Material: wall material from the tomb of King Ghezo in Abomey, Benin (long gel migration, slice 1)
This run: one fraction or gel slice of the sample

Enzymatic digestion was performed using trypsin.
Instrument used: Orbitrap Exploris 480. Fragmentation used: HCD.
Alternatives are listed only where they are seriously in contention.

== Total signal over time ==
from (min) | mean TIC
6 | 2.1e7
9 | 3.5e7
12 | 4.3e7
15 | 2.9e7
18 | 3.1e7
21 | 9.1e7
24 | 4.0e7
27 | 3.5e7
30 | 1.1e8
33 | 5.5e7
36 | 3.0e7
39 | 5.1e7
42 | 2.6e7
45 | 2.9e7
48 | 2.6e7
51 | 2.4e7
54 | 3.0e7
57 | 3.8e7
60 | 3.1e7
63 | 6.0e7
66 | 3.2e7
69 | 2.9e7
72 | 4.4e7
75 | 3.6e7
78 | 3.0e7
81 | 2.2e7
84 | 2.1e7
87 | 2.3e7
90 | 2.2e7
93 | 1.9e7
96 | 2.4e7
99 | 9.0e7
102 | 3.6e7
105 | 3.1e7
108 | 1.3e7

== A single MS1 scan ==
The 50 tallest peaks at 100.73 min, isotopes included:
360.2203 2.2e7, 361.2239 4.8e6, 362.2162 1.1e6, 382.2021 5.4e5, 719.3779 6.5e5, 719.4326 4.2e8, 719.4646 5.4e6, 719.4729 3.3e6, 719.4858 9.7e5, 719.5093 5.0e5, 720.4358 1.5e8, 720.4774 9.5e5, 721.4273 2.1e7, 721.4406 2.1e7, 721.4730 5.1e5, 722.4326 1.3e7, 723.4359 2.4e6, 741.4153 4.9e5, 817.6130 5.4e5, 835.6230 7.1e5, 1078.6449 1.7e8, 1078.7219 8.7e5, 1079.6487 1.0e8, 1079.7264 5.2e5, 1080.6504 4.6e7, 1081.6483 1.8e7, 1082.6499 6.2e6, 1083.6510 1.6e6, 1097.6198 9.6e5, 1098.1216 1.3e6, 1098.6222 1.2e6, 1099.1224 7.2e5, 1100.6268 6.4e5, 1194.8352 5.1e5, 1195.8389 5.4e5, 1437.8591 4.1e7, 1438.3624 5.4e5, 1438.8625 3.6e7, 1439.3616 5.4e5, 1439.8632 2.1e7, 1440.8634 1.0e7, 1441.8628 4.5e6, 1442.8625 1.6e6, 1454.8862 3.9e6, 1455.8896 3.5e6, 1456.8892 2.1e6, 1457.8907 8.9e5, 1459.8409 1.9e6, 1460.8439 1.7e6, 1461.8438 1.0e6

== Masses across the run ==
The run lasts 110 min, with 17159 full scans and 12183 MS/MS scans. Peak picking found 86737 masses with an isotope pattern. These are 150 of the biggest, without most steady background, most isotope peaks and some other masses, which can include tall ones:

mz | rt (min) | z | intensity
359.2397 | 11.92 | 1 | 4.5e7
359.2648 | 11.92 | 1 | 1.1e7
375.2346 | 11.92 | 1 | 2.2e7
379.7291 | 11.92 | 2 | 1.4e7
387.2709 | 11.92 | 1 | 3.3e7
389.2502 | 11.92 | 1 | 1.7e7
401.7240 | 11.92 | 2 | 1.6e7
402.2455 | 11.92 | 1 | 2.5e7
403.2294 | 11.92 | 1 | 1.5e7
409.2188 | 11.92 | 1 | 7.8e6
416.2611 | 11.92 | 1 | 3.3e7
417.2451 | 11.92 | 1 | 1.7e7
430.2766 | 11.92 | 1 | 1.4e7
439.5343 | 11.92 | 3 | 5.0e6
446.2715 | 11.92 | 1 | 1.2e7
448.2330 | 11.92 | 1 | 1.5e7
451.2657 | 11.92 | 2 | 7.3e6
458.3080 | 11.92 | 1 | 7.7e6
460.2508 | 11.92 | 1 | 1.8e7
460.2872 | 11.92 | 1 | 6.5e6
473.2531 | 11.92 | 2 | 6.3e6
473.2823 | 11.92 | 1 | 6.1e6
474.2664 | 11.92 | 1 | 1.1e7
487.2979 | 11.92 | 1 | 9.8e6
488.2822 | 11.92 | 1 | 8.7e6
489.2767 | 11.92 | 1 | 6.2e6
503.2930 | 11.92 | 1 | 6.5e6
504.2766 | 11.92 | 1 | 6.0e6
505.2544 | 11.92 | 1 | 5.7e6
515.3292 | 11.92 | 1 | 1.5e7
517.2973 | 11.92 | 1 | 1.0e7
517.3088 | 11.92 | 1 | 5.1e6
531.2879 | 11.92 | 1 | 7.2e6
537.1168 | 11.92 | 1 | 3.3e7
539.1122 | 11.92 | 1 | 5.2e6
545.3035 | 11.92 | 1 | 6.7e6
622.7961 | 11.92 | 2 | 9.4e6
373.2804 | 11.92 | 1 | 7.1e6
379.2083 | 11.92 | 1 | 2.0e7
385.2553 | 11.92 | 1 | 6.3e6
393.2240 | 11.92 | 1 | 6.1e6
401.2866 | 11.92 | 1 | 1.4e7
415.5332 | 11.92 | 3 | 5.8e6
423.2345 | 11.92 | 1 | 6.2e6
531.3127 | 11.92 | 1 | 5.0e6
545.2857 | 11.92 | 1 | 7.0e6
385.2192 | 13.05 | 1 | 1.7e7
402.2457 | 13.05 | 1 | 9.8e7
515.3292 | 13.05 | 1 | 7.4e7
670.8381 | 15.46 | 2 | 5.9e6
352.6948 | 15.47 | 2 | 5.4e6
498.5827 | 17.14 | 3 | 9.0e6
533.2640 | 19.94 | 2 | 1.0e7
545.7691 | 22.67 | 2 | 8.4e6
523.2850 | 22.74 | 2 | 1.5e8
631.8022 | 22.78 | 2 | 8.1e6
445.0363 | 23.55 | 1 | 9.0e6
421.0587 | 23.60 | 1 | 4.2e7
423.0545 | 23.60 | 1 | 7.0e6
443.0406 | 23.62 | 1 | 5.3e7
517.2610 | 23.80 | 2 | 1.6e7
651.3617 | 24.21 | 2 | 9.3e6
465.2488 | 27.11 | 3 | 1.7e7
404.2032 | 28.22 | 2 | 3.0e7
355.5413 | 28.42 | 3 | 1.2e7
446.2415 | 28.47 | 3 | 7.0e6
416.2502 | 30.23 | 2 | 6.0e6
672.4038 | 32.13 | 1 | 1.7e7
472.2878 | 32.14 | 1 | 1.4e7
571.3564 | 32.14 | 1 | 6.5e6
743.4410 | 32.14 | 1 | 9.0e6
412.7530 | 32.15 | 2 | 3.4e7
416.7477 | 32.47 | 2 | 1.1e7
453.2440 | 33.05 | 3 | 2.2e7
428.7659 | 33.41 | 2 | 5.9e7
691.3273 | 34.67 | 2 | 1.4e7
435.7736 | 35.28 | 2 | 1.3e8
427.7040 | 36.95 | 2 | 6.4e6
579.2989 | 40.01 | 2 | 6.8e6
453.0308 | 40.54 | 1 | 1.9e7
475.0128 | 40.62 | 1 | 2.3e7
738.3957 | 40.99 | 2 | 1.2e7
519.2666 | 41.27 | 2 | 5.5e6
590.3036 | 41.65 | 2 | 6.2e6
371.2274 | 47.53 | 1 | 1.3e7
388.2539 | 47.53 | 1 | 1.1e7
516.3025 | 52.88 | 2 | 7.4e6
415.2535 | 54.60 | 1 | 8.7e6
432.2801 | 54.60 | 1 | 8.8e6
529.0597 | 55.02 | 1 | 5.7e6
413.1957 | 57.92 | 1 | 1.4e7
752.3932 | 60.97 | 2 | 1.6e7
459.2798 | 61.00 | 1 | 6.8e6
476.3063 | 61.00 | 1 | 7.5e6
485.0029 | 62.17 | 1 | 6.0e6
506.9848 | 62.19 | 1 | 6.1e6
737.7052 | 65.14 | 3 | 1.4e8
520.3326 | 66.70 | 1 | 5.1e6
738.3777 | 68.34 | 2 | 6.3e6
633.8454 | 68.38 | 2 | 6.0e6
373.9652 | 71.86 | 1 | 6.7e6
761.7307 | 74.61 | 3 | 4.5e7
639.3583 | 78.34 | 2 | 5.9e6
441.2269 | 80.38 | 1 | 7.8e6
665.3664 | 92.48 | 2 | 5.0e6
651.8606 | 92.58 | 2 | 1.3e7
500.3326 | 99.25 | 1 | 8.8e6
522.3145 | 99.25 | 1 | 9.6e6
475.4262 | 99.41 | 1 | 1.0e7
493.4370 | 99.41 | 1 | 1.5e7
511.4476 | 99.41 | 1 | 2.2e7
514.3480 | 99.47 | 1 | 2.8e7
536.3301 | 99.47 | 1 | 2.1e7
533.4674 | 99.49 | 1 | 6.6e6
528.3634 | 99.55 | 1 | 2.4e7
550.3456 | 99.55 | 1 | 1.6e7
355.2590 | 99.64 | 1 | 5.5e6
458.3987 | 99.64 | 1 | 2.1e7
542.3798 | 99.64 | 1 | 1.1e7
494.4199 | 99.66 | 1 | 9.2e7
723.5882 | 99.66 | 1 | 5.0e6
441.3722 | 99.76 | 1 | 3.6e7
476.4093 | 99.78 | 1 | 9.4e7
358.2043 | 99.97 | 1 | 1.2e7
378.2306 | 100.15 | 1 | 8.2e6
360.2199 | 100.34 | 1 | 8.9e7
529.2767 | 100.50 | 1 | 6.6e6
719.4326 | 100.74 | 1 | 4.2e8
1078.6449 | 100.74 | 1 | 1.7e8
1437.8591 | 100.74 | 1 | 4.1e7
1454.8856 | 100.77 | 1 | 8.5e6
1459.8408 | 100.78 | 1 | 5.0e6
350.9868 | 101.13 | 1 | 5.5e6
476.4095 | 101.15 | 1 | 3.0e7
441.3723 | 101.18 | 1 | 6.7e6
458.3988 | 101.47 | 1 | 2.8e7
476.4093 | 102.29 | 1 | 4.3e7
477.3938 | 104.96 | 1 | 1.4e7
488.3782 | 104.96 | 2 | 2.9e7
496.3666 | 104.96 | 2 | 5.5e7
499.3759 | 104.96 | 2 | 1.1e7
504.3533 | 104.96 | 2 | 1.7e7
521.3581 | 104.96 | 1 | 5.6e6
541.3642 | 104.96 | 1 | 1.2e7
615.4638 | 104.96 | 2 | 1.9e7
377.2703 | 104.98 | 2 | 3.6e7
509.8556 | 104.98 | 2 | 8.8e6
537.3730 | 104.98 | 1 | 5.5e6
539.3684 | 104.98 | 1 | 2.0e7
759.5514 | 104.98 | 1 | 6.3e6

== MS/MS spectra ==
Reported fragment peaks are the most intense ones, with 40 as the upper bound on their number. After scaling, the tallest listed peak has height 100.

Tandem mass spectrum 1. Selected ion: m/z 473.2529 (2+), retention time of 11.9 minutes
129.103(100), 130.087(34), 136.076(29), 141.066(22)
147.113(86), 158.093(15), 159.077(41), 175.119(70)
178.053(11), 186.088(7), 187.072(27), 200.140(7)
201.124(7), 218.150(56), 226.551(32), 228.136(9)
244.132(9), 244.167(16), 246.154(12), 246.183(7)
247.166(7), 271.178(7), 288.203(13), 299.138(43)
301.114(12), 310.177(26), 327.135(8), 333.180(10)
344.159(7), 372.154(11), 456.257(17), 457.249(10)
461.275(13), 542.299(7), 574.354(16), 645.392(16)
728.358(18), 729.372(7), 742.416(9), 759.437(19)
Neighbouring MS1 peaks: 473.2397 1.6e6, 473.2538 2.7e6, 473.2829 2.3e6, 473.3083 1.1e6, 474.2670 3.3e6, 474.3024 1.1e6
Fragment matches:
147.11	y1+ +K
218.15	y2+ +A
333.18	y3+ +D
461.28	y4+ +K
574.35	y5+ +L
645.39	y6+ +A
759.44	y7+ +N
187.07	b2+ +GE
301.11	b3+ +N
372.15	b4+ +A
728.36	b7+ +LKD
129.10	y1-H2O+
130.09	y1-NH3+
200.14	y2-H2O+
201.12	y2-NH3+
742.42	y7-NH3+
159.08	a2+
344.16	a4+
158.09	internal NA-CO
186.09	internal NA
Rank 1: GENALKDAK (confidence 99%)

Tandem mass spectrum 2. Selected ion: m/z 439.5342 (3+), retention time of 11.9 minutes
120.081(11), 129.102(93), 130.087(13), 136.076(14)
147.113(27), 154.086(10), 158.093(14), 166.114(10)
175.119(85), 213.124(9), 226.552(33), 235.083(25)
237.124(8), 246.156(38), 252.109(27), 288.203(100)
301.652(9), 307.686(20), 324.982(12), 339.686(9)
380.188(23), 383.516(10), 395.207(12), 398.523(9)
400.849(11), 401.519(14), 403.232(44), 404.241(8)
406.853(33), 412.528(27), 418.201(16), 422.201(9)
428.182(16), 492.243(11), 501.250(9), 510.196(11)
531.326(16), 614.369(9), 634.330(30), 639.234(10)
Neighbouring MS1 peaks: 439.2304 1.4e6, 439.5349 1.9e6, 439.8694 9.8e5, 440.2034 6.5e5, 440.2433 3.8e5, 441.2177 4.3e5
Fragment matches:
175.12	y1+ +R
288.20	y2+ +L
403.23	y3+ +D
531.33	y4+ +K
339.69	y5++ +M[Oxidation]
401.52	y9+++
252.11	b2+ +NH
510.20	b4+ +EE
639.23	b5+ +E
158.09	y1-NH3+
307.69	y5-CH4SO++
235.08	b2-NH3+
418.20	prec-CH4SO+++
Rank 1: NHEEEM[Oxidation]KDLR (confidence 99%)

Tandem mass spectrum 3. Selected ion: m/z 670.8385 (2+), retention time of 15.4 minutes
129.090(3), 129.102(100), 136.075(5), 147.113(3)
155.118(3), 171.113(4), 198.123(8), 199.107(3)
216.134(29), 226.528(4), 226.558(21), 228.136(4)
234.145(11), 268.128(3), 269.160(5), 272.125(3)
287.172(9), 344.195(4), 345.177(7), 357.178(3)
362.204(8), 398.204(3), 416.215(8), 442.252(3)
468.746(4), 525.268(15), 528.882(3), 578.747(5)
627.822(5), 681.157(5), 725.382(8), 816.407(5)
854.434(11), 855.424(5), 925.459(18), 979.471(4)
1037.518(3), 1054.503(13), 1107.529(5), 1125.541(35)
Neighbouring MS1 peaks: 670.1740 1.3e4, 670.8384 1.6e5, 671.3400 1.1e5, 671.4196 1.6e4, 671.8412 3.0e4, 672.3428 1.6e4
Fragment matches:
147.11	y1+ +K
234.15	y2+ +S
362.20	y3+ +Q
525.27	y4+ +Y
725.38	y6+ +SL
854.43	y7+ +E
925.46	y8+ +A
1054.50	y9+ +E
1125.54	y10+ +A
216.13	b2+ +SK
287.17	b3+ +A
416.22	b4+ +E
816.41	b8+
979.47	b9+ +Y
1107.53	b10+ +Q
129.10	y1-H2O+
344.20	y3-H2O+
345.18	y3-NH3+
198.12	b2-H2O+
199.11	b2-NH3+
269.16	b3-H2O+
398.20	b4-H2O+
272.13	internal AEA
136.08	imm. Y
Rank 1: SKAEAESLYQSK (confidence 99%)

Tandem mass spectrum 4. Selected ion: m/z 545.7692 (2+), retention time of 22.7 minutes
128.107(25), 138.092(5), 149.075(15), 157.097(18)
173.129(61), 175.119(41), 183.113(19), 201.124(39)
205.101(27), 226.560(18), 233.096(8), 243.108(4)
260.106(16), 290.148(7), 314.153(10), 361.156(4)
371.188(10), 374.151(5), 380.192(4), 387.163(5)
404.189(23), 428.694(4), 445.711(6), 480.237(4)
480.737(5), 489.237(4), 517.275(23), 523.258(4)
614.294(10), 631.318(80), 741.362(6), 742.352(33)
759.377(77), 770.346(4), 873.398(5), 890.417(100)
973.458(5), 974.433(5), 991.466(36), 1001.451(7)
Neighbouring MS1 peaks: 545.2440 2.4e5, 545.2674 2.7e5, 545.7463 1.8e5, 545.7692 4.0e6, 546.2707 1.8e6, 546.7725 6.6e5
Fragment matches:
175.12	y1+ +R
290.15	y2+ +D
404.19	y3+ +N
517.28	y4+ +L
631.32	y5+ +N
759.38	y6+ +Q
380.19	y6++
890.42	y7+ +M
445.71	y7++
991.47	y8+ +T
201.12	b2+ +VT
387.16	y3-NH3+
614.29	y5-NH3+
741.36	y6-H2O+
742.35	y6-NH3+
371.19	y6-H2O++
873.40	y7-NH3+
973.46	y8-H2O+
974.43	y8-NH3+
183.11	b2-H2O+
314.15	b3-H2O+
173.13	a2+
205.10	internal TM-CO
233.10	internal TM
243.11	internal QN
260.11	internal MQ
361.16	internal TMQ
374.15	internal MQN
Rank 1: VTMQNLNDR (confidence 99%)

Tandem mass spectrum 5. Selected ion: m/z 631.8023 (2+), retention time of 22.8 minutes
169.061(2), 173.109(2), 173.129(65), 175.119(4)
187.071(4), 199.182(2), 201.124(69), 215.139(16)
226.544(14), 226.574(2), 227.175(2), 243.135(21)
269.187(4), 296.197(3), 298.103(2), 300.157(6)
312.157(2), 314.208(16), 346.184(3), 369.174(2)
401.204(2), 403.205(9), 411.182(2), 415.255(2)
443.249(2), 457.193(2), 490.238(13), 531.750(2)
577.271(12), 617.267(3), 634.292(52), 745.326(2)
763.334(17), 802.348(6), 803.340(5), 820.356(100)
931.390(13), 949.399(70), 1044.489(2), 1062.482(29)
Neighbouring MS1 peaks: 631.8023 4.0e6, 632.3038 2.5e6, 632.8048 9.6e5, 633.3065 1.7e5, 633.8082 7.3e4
Fragment matches:
175.12	y1+ +R
346.18	y4+ +GGG
403.21	y5+ +G
490.24	y6+ +S
577.27	y7+ +S
634.29	y8+ +G
763.33	y9+ +E
820.36	y10+ +G
949.40	y11+ +E
1062.48	y12+ +L
531.75	y12++
201.12	b2+ +SL
314.21	b3+ +L
443.25	b4+ +E
617.27	y8-NH3+
745.33	y9-H2O+
802.35	y10-H2O+
931.39	y11-H2O+
296.20	b3-H2O+
173.13	a2+
415.26	a4+
169.06	internal EG-H2O
187.07	internal EG
199.18	internal LL-CO
215.14	internal LE-CO
227.18	internal LL
243.14	internal LE
300.16	internal LEG
Rank 1: SLLEGEGSSGGGGR (confidence 99%)

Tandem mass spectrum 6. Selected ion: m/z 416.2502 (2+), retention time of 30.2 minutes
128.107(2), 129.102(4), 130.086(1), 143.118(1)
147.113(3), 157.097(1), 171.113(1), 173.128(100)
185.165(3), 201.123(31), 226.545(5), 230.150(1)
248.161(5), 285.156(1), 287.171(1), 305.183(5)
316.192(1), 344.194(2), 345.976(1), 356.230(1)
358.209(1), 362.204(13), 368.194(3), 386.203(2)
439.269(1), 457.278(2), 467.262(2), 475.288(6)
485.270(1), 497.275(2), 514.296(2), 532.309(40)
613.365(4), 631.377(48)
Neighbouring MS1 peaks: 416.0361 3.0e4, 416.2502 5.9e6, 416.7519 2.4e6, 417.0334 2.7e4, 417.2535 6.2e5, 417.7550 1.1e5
Fragment matches:
147.11	y1+ +K
248.16	y2+ +T
305.18	y3+ +G
362.20	y4+ +G
475.29	y5+ +L
532.31	y6+ +G
631.38	y7+ +V
316.19	y7++
201.12	b2+ +SL
129.10	y1-H2O+
130.09	y1-NH3+
230.15	y2-H2O+
287.17	y3-H2O+
344.19	y4-H2O+
457.28	y5-H2O+
514.30	y6-H2O+
613.37	y7-H2O+
173.13	a2+
143.12	internal GL-CO
157.10	internal VG
171.11	internal GL
285.16	internal GLGG
Rank 1: SLVGLGGTK (confidence 99%)

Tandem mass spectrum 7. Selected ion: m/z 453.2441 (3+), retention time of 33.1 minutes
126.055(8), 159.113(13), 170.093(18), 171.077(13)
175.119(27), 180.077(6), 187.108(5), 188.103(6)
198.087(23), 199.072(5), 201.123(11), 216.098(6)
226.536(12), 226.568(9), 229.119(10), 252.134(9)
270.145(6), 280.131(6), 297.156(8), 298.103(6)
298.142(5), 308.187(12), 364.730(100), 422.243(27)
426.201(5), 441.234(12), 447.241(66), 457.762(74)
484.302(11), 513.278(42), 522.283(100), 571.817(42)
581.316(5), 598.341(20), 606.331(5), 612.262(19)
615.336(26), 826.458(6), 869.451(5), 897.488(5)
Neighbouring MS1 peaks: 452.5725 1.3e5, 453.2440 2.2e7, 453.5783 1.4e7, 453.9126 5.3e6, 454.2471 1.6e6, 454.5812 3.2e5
Fragment matches:
175.12	y1+ +R
308.19	y5++
364.73	y6++ +I
422.24	y7++ +D
457.76	y8++ +A
522.28	y9++ +E
571.82	y10++ +V
615.34	y11++ +S
216.10	b2+ +QS
484.30	y4-NH3+
598.34	y5-NH3+
826.46	y7-NH3+
897.49	y8-NH3+
513.28	y9-H2O++
606.33	y11-H2O++
198.09	b2-H2O+
199.07	b2-NH3+
297.16	b3-H2O+
298.14	b3-NH3+
426.20	b4-H2O+
612.26	b6-H2O+
188.10	a2+
447.24	prec-H2O+++
159.11	internal SV-CO
187.11	internal SV
201.12	internal VE-CO
229.12	internal VE
Rank 1: QSVEADINGLRR (confidence 99%)

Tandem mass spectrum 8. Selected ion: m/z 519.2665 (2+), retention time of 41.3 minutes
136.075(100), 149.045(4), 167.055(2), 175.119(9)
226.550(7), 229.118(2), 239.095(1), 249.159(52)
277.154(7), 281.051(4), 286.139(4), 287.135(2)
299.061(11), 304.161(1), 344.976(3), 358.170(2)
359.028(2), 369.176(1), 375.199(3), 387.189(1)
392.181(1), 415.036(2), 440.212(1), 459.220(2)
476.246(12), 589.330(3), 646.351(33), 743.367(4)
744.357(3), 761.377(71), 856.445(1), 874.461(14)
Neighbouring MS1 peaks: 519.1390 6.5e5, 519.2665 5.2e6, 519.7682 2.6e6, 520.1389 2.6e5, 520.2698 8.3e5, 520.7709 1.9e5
Fragment matches:
175.12	y1+ +R
304.16	y2+ +E
375.20	y3+ +A
476.25	y4+ +T
589.33	y5+ +L
646.35	y6+ +G
761.38	y7+ +D
874.46	y8+ +L
277.15	b2+ +YL
392.18	b3+ +D
287.14	y2-NH3+
358.17	y3-NH3+
459.22	y4-NH3+
743.37	y7-H2O+
744.36	y7-NH3+
856.45	y8-H2O+
249.16	a2+
229.12	internal LD
286.14	internal LDG
387.19	internal DGLT
136.08	imm. Y
Rank 1: YLDGLTAER (confidence 99%)

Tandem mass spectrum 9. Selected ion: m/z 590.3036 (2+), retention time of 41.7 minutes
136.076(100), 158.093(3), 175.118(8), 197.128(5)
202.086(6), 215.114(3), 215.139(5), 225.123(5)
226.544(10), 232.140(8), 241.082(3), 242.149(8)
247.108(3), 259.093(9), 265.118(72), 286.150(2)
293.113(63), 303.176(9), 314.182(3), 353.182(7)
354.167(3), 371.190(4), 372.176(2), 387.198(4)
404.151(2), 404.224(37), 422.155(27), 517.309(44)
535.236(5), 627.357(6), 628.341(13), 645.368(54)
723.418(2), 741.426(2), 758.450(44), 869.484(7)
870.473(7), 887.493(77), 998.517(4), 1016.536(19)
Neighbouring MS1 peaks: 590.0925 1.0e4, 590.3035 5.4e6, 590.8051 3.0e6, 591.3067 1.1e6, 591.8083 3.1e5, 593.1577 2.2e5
Fragment matches:
175.12	y1+ +R
232.14	y2+ +G
303.18	y3+ +A
404.22	y4+ +T
517.31	y5+ +I
645.37	y6+ +Q
758.45	y7+ +L
887.49	y8+ +E
1016.54	y9+ +E
293.11	b2+ +YE
422.16	b3+ +E
535.24	b4+ +L
158.09	y1-NH3+
215.11	y2-NH3+
286.15	y3-NH3+
387.20	y4-NH3+
627.36	y6-H2O+
628.34	y6-NH3+
314.18	y6-H2O++
741.43	y7-NH3+
869.48	y8-H2O+
870.47	y8-NH3+
998.52	y9-H2O+
265.12	a2+
197.13	internal IT-H2O
215.14	internal IT
241.08	internal EE-H2O
242.15	internal LQ
259.09	internal EE
353.18	internal ELQ-H2O
354.17	internal EEL-H2O
371.19	internal ELQ
372.18	internal EEL
136.08	imm. Y
Rank 1: YEELQITAGR (confidence 99%)

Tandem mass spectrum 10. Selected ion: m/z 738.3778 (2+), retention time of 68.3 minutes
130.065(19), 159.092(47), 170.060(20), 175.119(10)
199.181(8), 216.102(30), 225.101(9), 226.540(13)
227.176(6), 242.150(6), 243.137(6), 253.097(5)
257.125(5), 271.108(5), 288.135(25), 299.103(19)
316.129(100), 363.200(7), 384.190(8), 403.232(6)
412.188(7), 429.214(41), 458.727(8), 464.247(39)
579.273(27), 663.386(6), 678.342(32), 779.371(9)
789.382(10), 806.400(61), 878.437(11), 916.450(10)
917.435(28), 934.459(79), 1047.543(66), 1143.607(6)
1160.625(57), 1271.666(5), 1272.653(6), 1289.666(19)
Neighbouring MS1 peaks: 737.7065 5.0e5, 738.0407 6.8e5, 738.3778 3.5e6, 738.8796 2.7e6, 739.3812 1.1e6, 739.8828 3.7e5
Fragment matches:
175.12	y1+ +R
363.20	y3+ +ST
464.25	y4+ +T
579.27	y5+ +D
678.34	y6+ +V
806.40	y7+ +Q
934.46	y8+ +Q
1047.54	y9+ +L
1160.63	y10+ +L
1289.67	y11+ +E
316.13	b2+ +WE
429.21	b3+ +L
789.38	y7-NH3+
916.45	y8-H2O+
917.44	y8-NH3+
458.73	y8-H2O++
1143.61	y10-NH3+
1271.67	y11-H2O+
1272.65	y11-NH3+
288.14	a2+
199.18	internal LL-CO
227.18	internal LL
242.15	internal LQ
257.13	internal QQ
159.09	imm. W
Rank 1: WELLQQVDTSTR (confidence 99%)
Further peaks fit a co-eluting peptide: LGEHNIDVLEGNEQFINAAK/3 at m/z 737.71, with y4+ 403.23, y6+ 663.39, b7+ 779.37, b8+ 878.44

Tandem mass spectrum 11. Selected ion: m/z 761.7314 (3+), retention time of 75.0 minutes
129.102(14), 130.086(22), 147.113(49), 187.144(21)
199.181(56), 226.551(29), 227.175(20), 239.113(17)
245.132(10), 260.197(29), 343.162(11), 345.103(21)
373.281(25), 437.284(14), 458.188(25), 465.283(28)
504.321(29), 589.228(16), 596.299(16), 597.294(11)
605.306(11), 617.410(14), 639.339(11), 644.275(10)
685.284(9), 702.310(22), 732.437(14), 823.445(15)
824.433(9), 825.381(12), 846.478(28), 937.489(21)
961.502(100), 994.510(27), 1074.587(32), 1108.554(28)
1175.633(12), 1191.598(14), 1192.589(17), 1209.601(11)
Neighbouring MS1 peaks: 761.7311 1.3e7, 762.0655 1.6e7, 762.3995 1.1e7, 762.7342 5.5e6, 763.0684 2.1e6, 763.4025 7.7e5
Fragment matches:
147.11	y1+ +K
260.20	y2+ +I
373.28	y3+ +L
187.14	y3++
504.32	y4+ +M
617.41	y5+ +I
732.44	y6+ +D
846.48	y7+ +N
961.50	y8+ +D
1074.59	y9+ +L
1175.63	y10+ +T
227.18	b2+ +II
465.28	b4+ +TH
823.45	b7+ +PNF
937.49	b8+ +N
994.51	b9+ +G
1108.55	b10+ +N
1209.60	b11+ +T
605.31	b11++
129.10	y1-H2O+
130.09	y1-NH3+
1191.60	b11-H2O+
596.30	b11-H2O++
825.38	b15-NH3++
199.18	a2+
437.28	a4+
239.11	internal TH
245.13	internal IM
343.16	internal LDN
345.10	internal DND
458.19	internal LDND
644.28	internal PNFNGN
Rank 1: IITHPNFNGNTLDNDIMLIK (confidence 99%)

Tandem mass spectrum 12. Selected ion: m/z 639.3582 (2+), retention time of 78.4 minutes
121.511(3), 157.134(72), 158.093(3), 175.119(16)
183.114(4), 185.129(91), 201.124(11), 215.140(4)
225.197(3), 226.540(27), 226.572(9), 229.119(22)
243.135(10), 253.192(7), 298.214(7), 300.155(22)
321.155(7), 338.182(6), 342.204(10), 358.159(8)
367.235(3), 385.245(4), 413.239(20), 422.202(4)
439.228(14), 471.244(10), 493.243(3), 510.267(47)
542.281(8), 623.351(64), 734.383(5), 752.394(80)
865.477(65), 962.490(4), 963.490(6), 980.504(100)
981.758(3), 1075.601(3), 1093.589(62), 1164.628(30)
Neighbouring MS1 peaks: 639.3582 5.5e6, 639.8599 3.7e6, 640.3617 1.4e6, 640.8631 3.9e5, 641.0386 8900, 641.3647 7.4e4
Fragment matches:
175.12	y1+ +R
338.18	y2+ +Y
439.23	y3+ +T
510.27	y4+ +A
623.35	y5+ +I
752.39	y6+ +E
865.48	y7+ +L
980.50	y8+ +D
1093.59	y9+ +L
1164.63	y10+ +A
185.13	b2+ +LA
298.21	b3+ +L
413.24	b4+ +D
158.09	y1-NH3+
321.16	y2-NH3+
422.20	y3-NH3+
493.24	y4-NH3+
734.38	y6-H2O+
962.49	y8-H2O+
157.13	a2+
385.25	a4+
201.12	internal LD-CO
215.14	internal LE-CO
229.12	internal LD
243.14	internal LE
300.16	internal ALD
342.20	internal LDL
358.16	internal DLE
471.24	internal LDLE
Rank 1: LALDLEIATYR (confidence 75%); else LALDIEIATYR (confidence 25%)
The sequence fits with Ile and with Leu.

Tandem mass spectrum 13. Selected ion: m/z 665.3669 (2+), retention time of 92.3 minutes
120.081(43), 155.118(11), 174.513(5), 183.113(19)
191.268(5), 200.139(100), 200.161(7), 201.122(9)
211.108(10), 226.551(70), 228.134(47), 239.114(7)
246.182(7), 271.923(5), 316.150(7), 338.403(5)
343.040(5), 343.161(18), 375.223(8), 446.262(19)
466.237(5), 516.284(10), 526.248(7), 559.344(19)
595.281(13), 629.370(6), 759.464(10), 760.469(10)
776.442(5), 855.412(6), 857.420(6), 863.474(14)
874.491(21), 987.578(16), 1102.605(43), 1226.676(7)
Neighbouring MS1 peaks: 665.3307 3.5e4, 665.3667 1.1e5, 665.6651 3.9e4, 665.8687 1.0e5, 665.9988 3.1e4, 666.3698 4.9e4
Fragment matches:
246.18	y2+ +VK
375.22	y3+ +E
446.26	y4+ +A
559.34	y5+ +I
759.46	y7+ +SI
874.49	y8+ +D
987.58	y9+ +L
1102.61	y10+ +D
228.13	b2+ +NL
343.16	b3+ +D
211.11	b2-NH3+
200.14	a2+
183.11	internal SI-H2O
201.12	internal SI
316.15	internal LDS
Rank 1: NLDLDSIIAEVK (confidence 98%)
Further peaks fit a co-eluting peptide: THNLEPYFESFINNLR/3 at m/z 665.33, with b2+ 239.11, b5+ 595.28, y5+ 629.37, y6+ 776.44, y7+ 863.47

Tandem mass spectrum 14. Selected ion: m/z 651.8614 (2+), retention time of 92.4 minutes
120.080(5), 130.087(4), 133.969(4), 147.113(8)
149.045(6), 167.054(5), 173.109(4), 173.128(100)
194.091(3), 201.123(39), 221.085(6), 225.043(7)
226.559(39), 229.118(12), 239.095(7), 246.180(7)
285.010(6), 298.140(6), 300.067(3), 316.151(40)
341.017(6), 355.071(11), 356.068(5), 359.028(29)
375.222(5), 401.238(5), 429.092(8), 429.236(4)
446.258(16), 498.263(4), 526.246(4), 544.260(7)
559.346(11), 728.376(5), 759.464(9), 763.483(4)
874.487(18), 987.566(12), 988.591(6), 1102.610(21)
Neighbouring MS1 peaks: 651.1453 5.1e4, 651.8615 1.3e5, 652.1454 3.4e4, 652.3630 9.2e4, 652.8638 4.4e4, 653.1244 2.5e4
Fragment matches:
147.11	y1+ +K
246.18	y2+ +V
375.22	y3+ +E
446.26	y4+ +A
559.35	y5+ +I
759.46	y7+ +SI
874.49	y8+ +D
987.57	y9+ +L
1102.61	y10+ +D
201.12	b2+ +SL
316.15	b3+ +D
429.24	b4+ +L
544.26	b5+ +D
130.09	y1-NH3+
298.14	b3-H2O+
526.25	b5-H2O+
173.13	a2+
401.24	a4+
229.12	internal LD
Rank 1: SLDLDSIIAEVK (confidence 99%)

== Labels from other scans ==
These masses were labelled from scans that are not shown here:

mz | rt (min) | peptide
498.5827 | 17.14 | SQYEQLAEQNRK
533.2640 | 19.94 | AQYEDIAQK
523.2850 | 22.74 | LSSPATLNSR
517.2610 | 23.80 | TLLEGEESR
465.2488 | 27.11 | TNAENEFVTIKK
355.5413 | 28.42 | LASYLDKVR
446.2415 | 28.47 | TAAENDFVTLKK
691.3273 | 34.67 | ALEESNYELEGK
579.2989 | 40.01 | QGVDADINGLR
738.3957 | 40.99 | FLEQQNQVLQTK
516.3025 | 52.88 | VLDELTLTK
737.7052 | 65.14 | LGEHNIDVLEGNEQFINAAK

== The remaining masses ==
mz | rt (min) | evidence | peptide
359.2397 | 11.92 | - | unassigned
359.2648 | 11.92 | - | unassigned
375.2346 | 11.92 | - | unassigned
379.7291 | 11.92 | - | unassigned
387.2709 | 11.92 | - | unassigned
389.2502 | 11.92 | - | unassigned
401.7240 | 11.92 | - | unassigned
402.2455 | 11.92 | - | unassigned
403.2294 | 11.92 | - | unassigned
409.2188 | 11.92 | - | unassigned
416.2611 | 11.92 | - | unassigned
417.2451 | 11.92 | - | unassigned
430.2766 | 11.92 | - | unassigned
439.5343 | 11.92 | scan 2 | NHEEEM[Oxidation]KDLR
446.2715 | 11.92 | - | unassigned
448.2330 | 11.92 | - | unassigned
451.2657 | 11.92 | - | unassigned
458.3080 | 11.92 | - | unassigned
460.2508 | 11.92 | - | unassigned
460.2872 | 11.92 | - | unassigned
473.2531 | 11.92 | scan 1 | GENALKDAK
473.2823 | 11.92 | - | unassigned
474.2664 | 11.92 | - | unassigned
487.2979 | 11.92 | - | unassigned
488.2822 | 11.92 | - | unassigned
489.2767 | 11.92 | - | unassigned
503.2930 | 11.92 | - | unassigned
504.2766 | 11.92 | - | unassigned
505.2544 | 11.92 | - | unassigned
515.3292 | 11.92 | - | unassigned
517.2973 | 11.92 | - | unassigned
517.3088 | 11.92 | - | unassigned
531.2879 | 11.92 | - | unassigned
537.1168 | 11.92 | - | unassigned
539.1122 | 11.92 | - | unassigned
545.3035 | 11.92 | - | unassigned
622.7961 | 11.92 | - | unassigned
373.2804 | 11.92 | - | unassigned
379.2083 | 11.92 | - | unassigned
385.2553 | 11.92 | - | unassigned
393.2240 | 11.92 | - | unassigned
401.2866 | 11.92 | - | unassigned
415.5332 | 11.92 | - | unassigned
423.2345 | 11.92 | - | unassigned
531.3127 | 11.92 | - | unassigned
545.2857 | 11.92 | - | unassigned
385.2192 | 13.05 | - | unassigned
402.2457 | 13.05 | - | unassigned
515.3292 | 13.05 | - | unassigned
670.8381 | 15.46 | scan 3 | SKAEAESLYQSK
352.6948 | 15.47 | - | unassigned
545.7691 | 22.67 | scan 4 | VTMQNLNDR
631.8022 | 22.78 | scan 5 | SLLEGEGSSGGGGR
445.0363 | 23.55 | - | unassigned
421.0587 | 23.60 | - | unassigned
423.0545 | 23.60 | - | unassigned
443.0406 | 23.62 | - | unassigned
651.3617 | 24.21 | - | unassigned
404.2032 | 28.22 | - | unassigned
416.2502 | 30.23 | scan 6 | SLVGLGGTK
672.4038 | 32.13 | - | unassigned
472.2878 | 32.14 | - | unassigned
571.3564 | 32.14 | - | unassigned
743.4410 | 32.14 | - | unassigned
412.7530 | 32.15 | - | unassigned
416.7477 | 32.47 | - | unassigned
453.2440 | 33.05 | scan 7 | QSVEADINGLRR
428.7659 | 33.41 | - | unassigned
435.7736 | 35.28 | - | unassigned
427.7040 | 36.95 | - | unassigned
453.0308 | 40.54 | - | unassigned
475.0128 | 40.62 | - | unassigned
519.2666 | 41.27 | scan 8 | YLDGLTAER
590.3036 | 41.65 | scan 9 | YEELQITAGR
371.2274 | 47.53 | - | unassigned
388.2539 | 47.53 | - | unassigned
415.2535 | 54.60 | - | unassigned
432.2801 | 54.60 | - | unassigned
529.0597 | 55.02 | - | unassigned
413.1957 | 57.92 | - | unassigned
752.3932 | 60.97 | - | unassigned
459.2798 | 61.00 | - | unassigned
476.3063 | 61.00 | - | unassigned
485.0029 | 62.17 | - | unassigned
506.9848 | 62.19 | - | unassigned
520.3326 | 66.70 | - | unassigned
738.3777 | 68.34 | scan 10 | WELLQQVDTSTR
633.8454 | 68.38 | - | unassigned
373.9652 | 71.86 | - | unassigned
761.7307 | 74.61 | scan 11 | IITHPNFNGNTLDNDIMLIK
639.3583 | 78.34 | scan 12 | LALDLEIATYR (I or L uncertain)
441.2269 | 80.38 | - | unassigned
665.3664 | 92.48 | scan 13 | NLDLDSIIAEVK
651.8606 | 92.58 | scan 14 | SLDLDSIIAEVK
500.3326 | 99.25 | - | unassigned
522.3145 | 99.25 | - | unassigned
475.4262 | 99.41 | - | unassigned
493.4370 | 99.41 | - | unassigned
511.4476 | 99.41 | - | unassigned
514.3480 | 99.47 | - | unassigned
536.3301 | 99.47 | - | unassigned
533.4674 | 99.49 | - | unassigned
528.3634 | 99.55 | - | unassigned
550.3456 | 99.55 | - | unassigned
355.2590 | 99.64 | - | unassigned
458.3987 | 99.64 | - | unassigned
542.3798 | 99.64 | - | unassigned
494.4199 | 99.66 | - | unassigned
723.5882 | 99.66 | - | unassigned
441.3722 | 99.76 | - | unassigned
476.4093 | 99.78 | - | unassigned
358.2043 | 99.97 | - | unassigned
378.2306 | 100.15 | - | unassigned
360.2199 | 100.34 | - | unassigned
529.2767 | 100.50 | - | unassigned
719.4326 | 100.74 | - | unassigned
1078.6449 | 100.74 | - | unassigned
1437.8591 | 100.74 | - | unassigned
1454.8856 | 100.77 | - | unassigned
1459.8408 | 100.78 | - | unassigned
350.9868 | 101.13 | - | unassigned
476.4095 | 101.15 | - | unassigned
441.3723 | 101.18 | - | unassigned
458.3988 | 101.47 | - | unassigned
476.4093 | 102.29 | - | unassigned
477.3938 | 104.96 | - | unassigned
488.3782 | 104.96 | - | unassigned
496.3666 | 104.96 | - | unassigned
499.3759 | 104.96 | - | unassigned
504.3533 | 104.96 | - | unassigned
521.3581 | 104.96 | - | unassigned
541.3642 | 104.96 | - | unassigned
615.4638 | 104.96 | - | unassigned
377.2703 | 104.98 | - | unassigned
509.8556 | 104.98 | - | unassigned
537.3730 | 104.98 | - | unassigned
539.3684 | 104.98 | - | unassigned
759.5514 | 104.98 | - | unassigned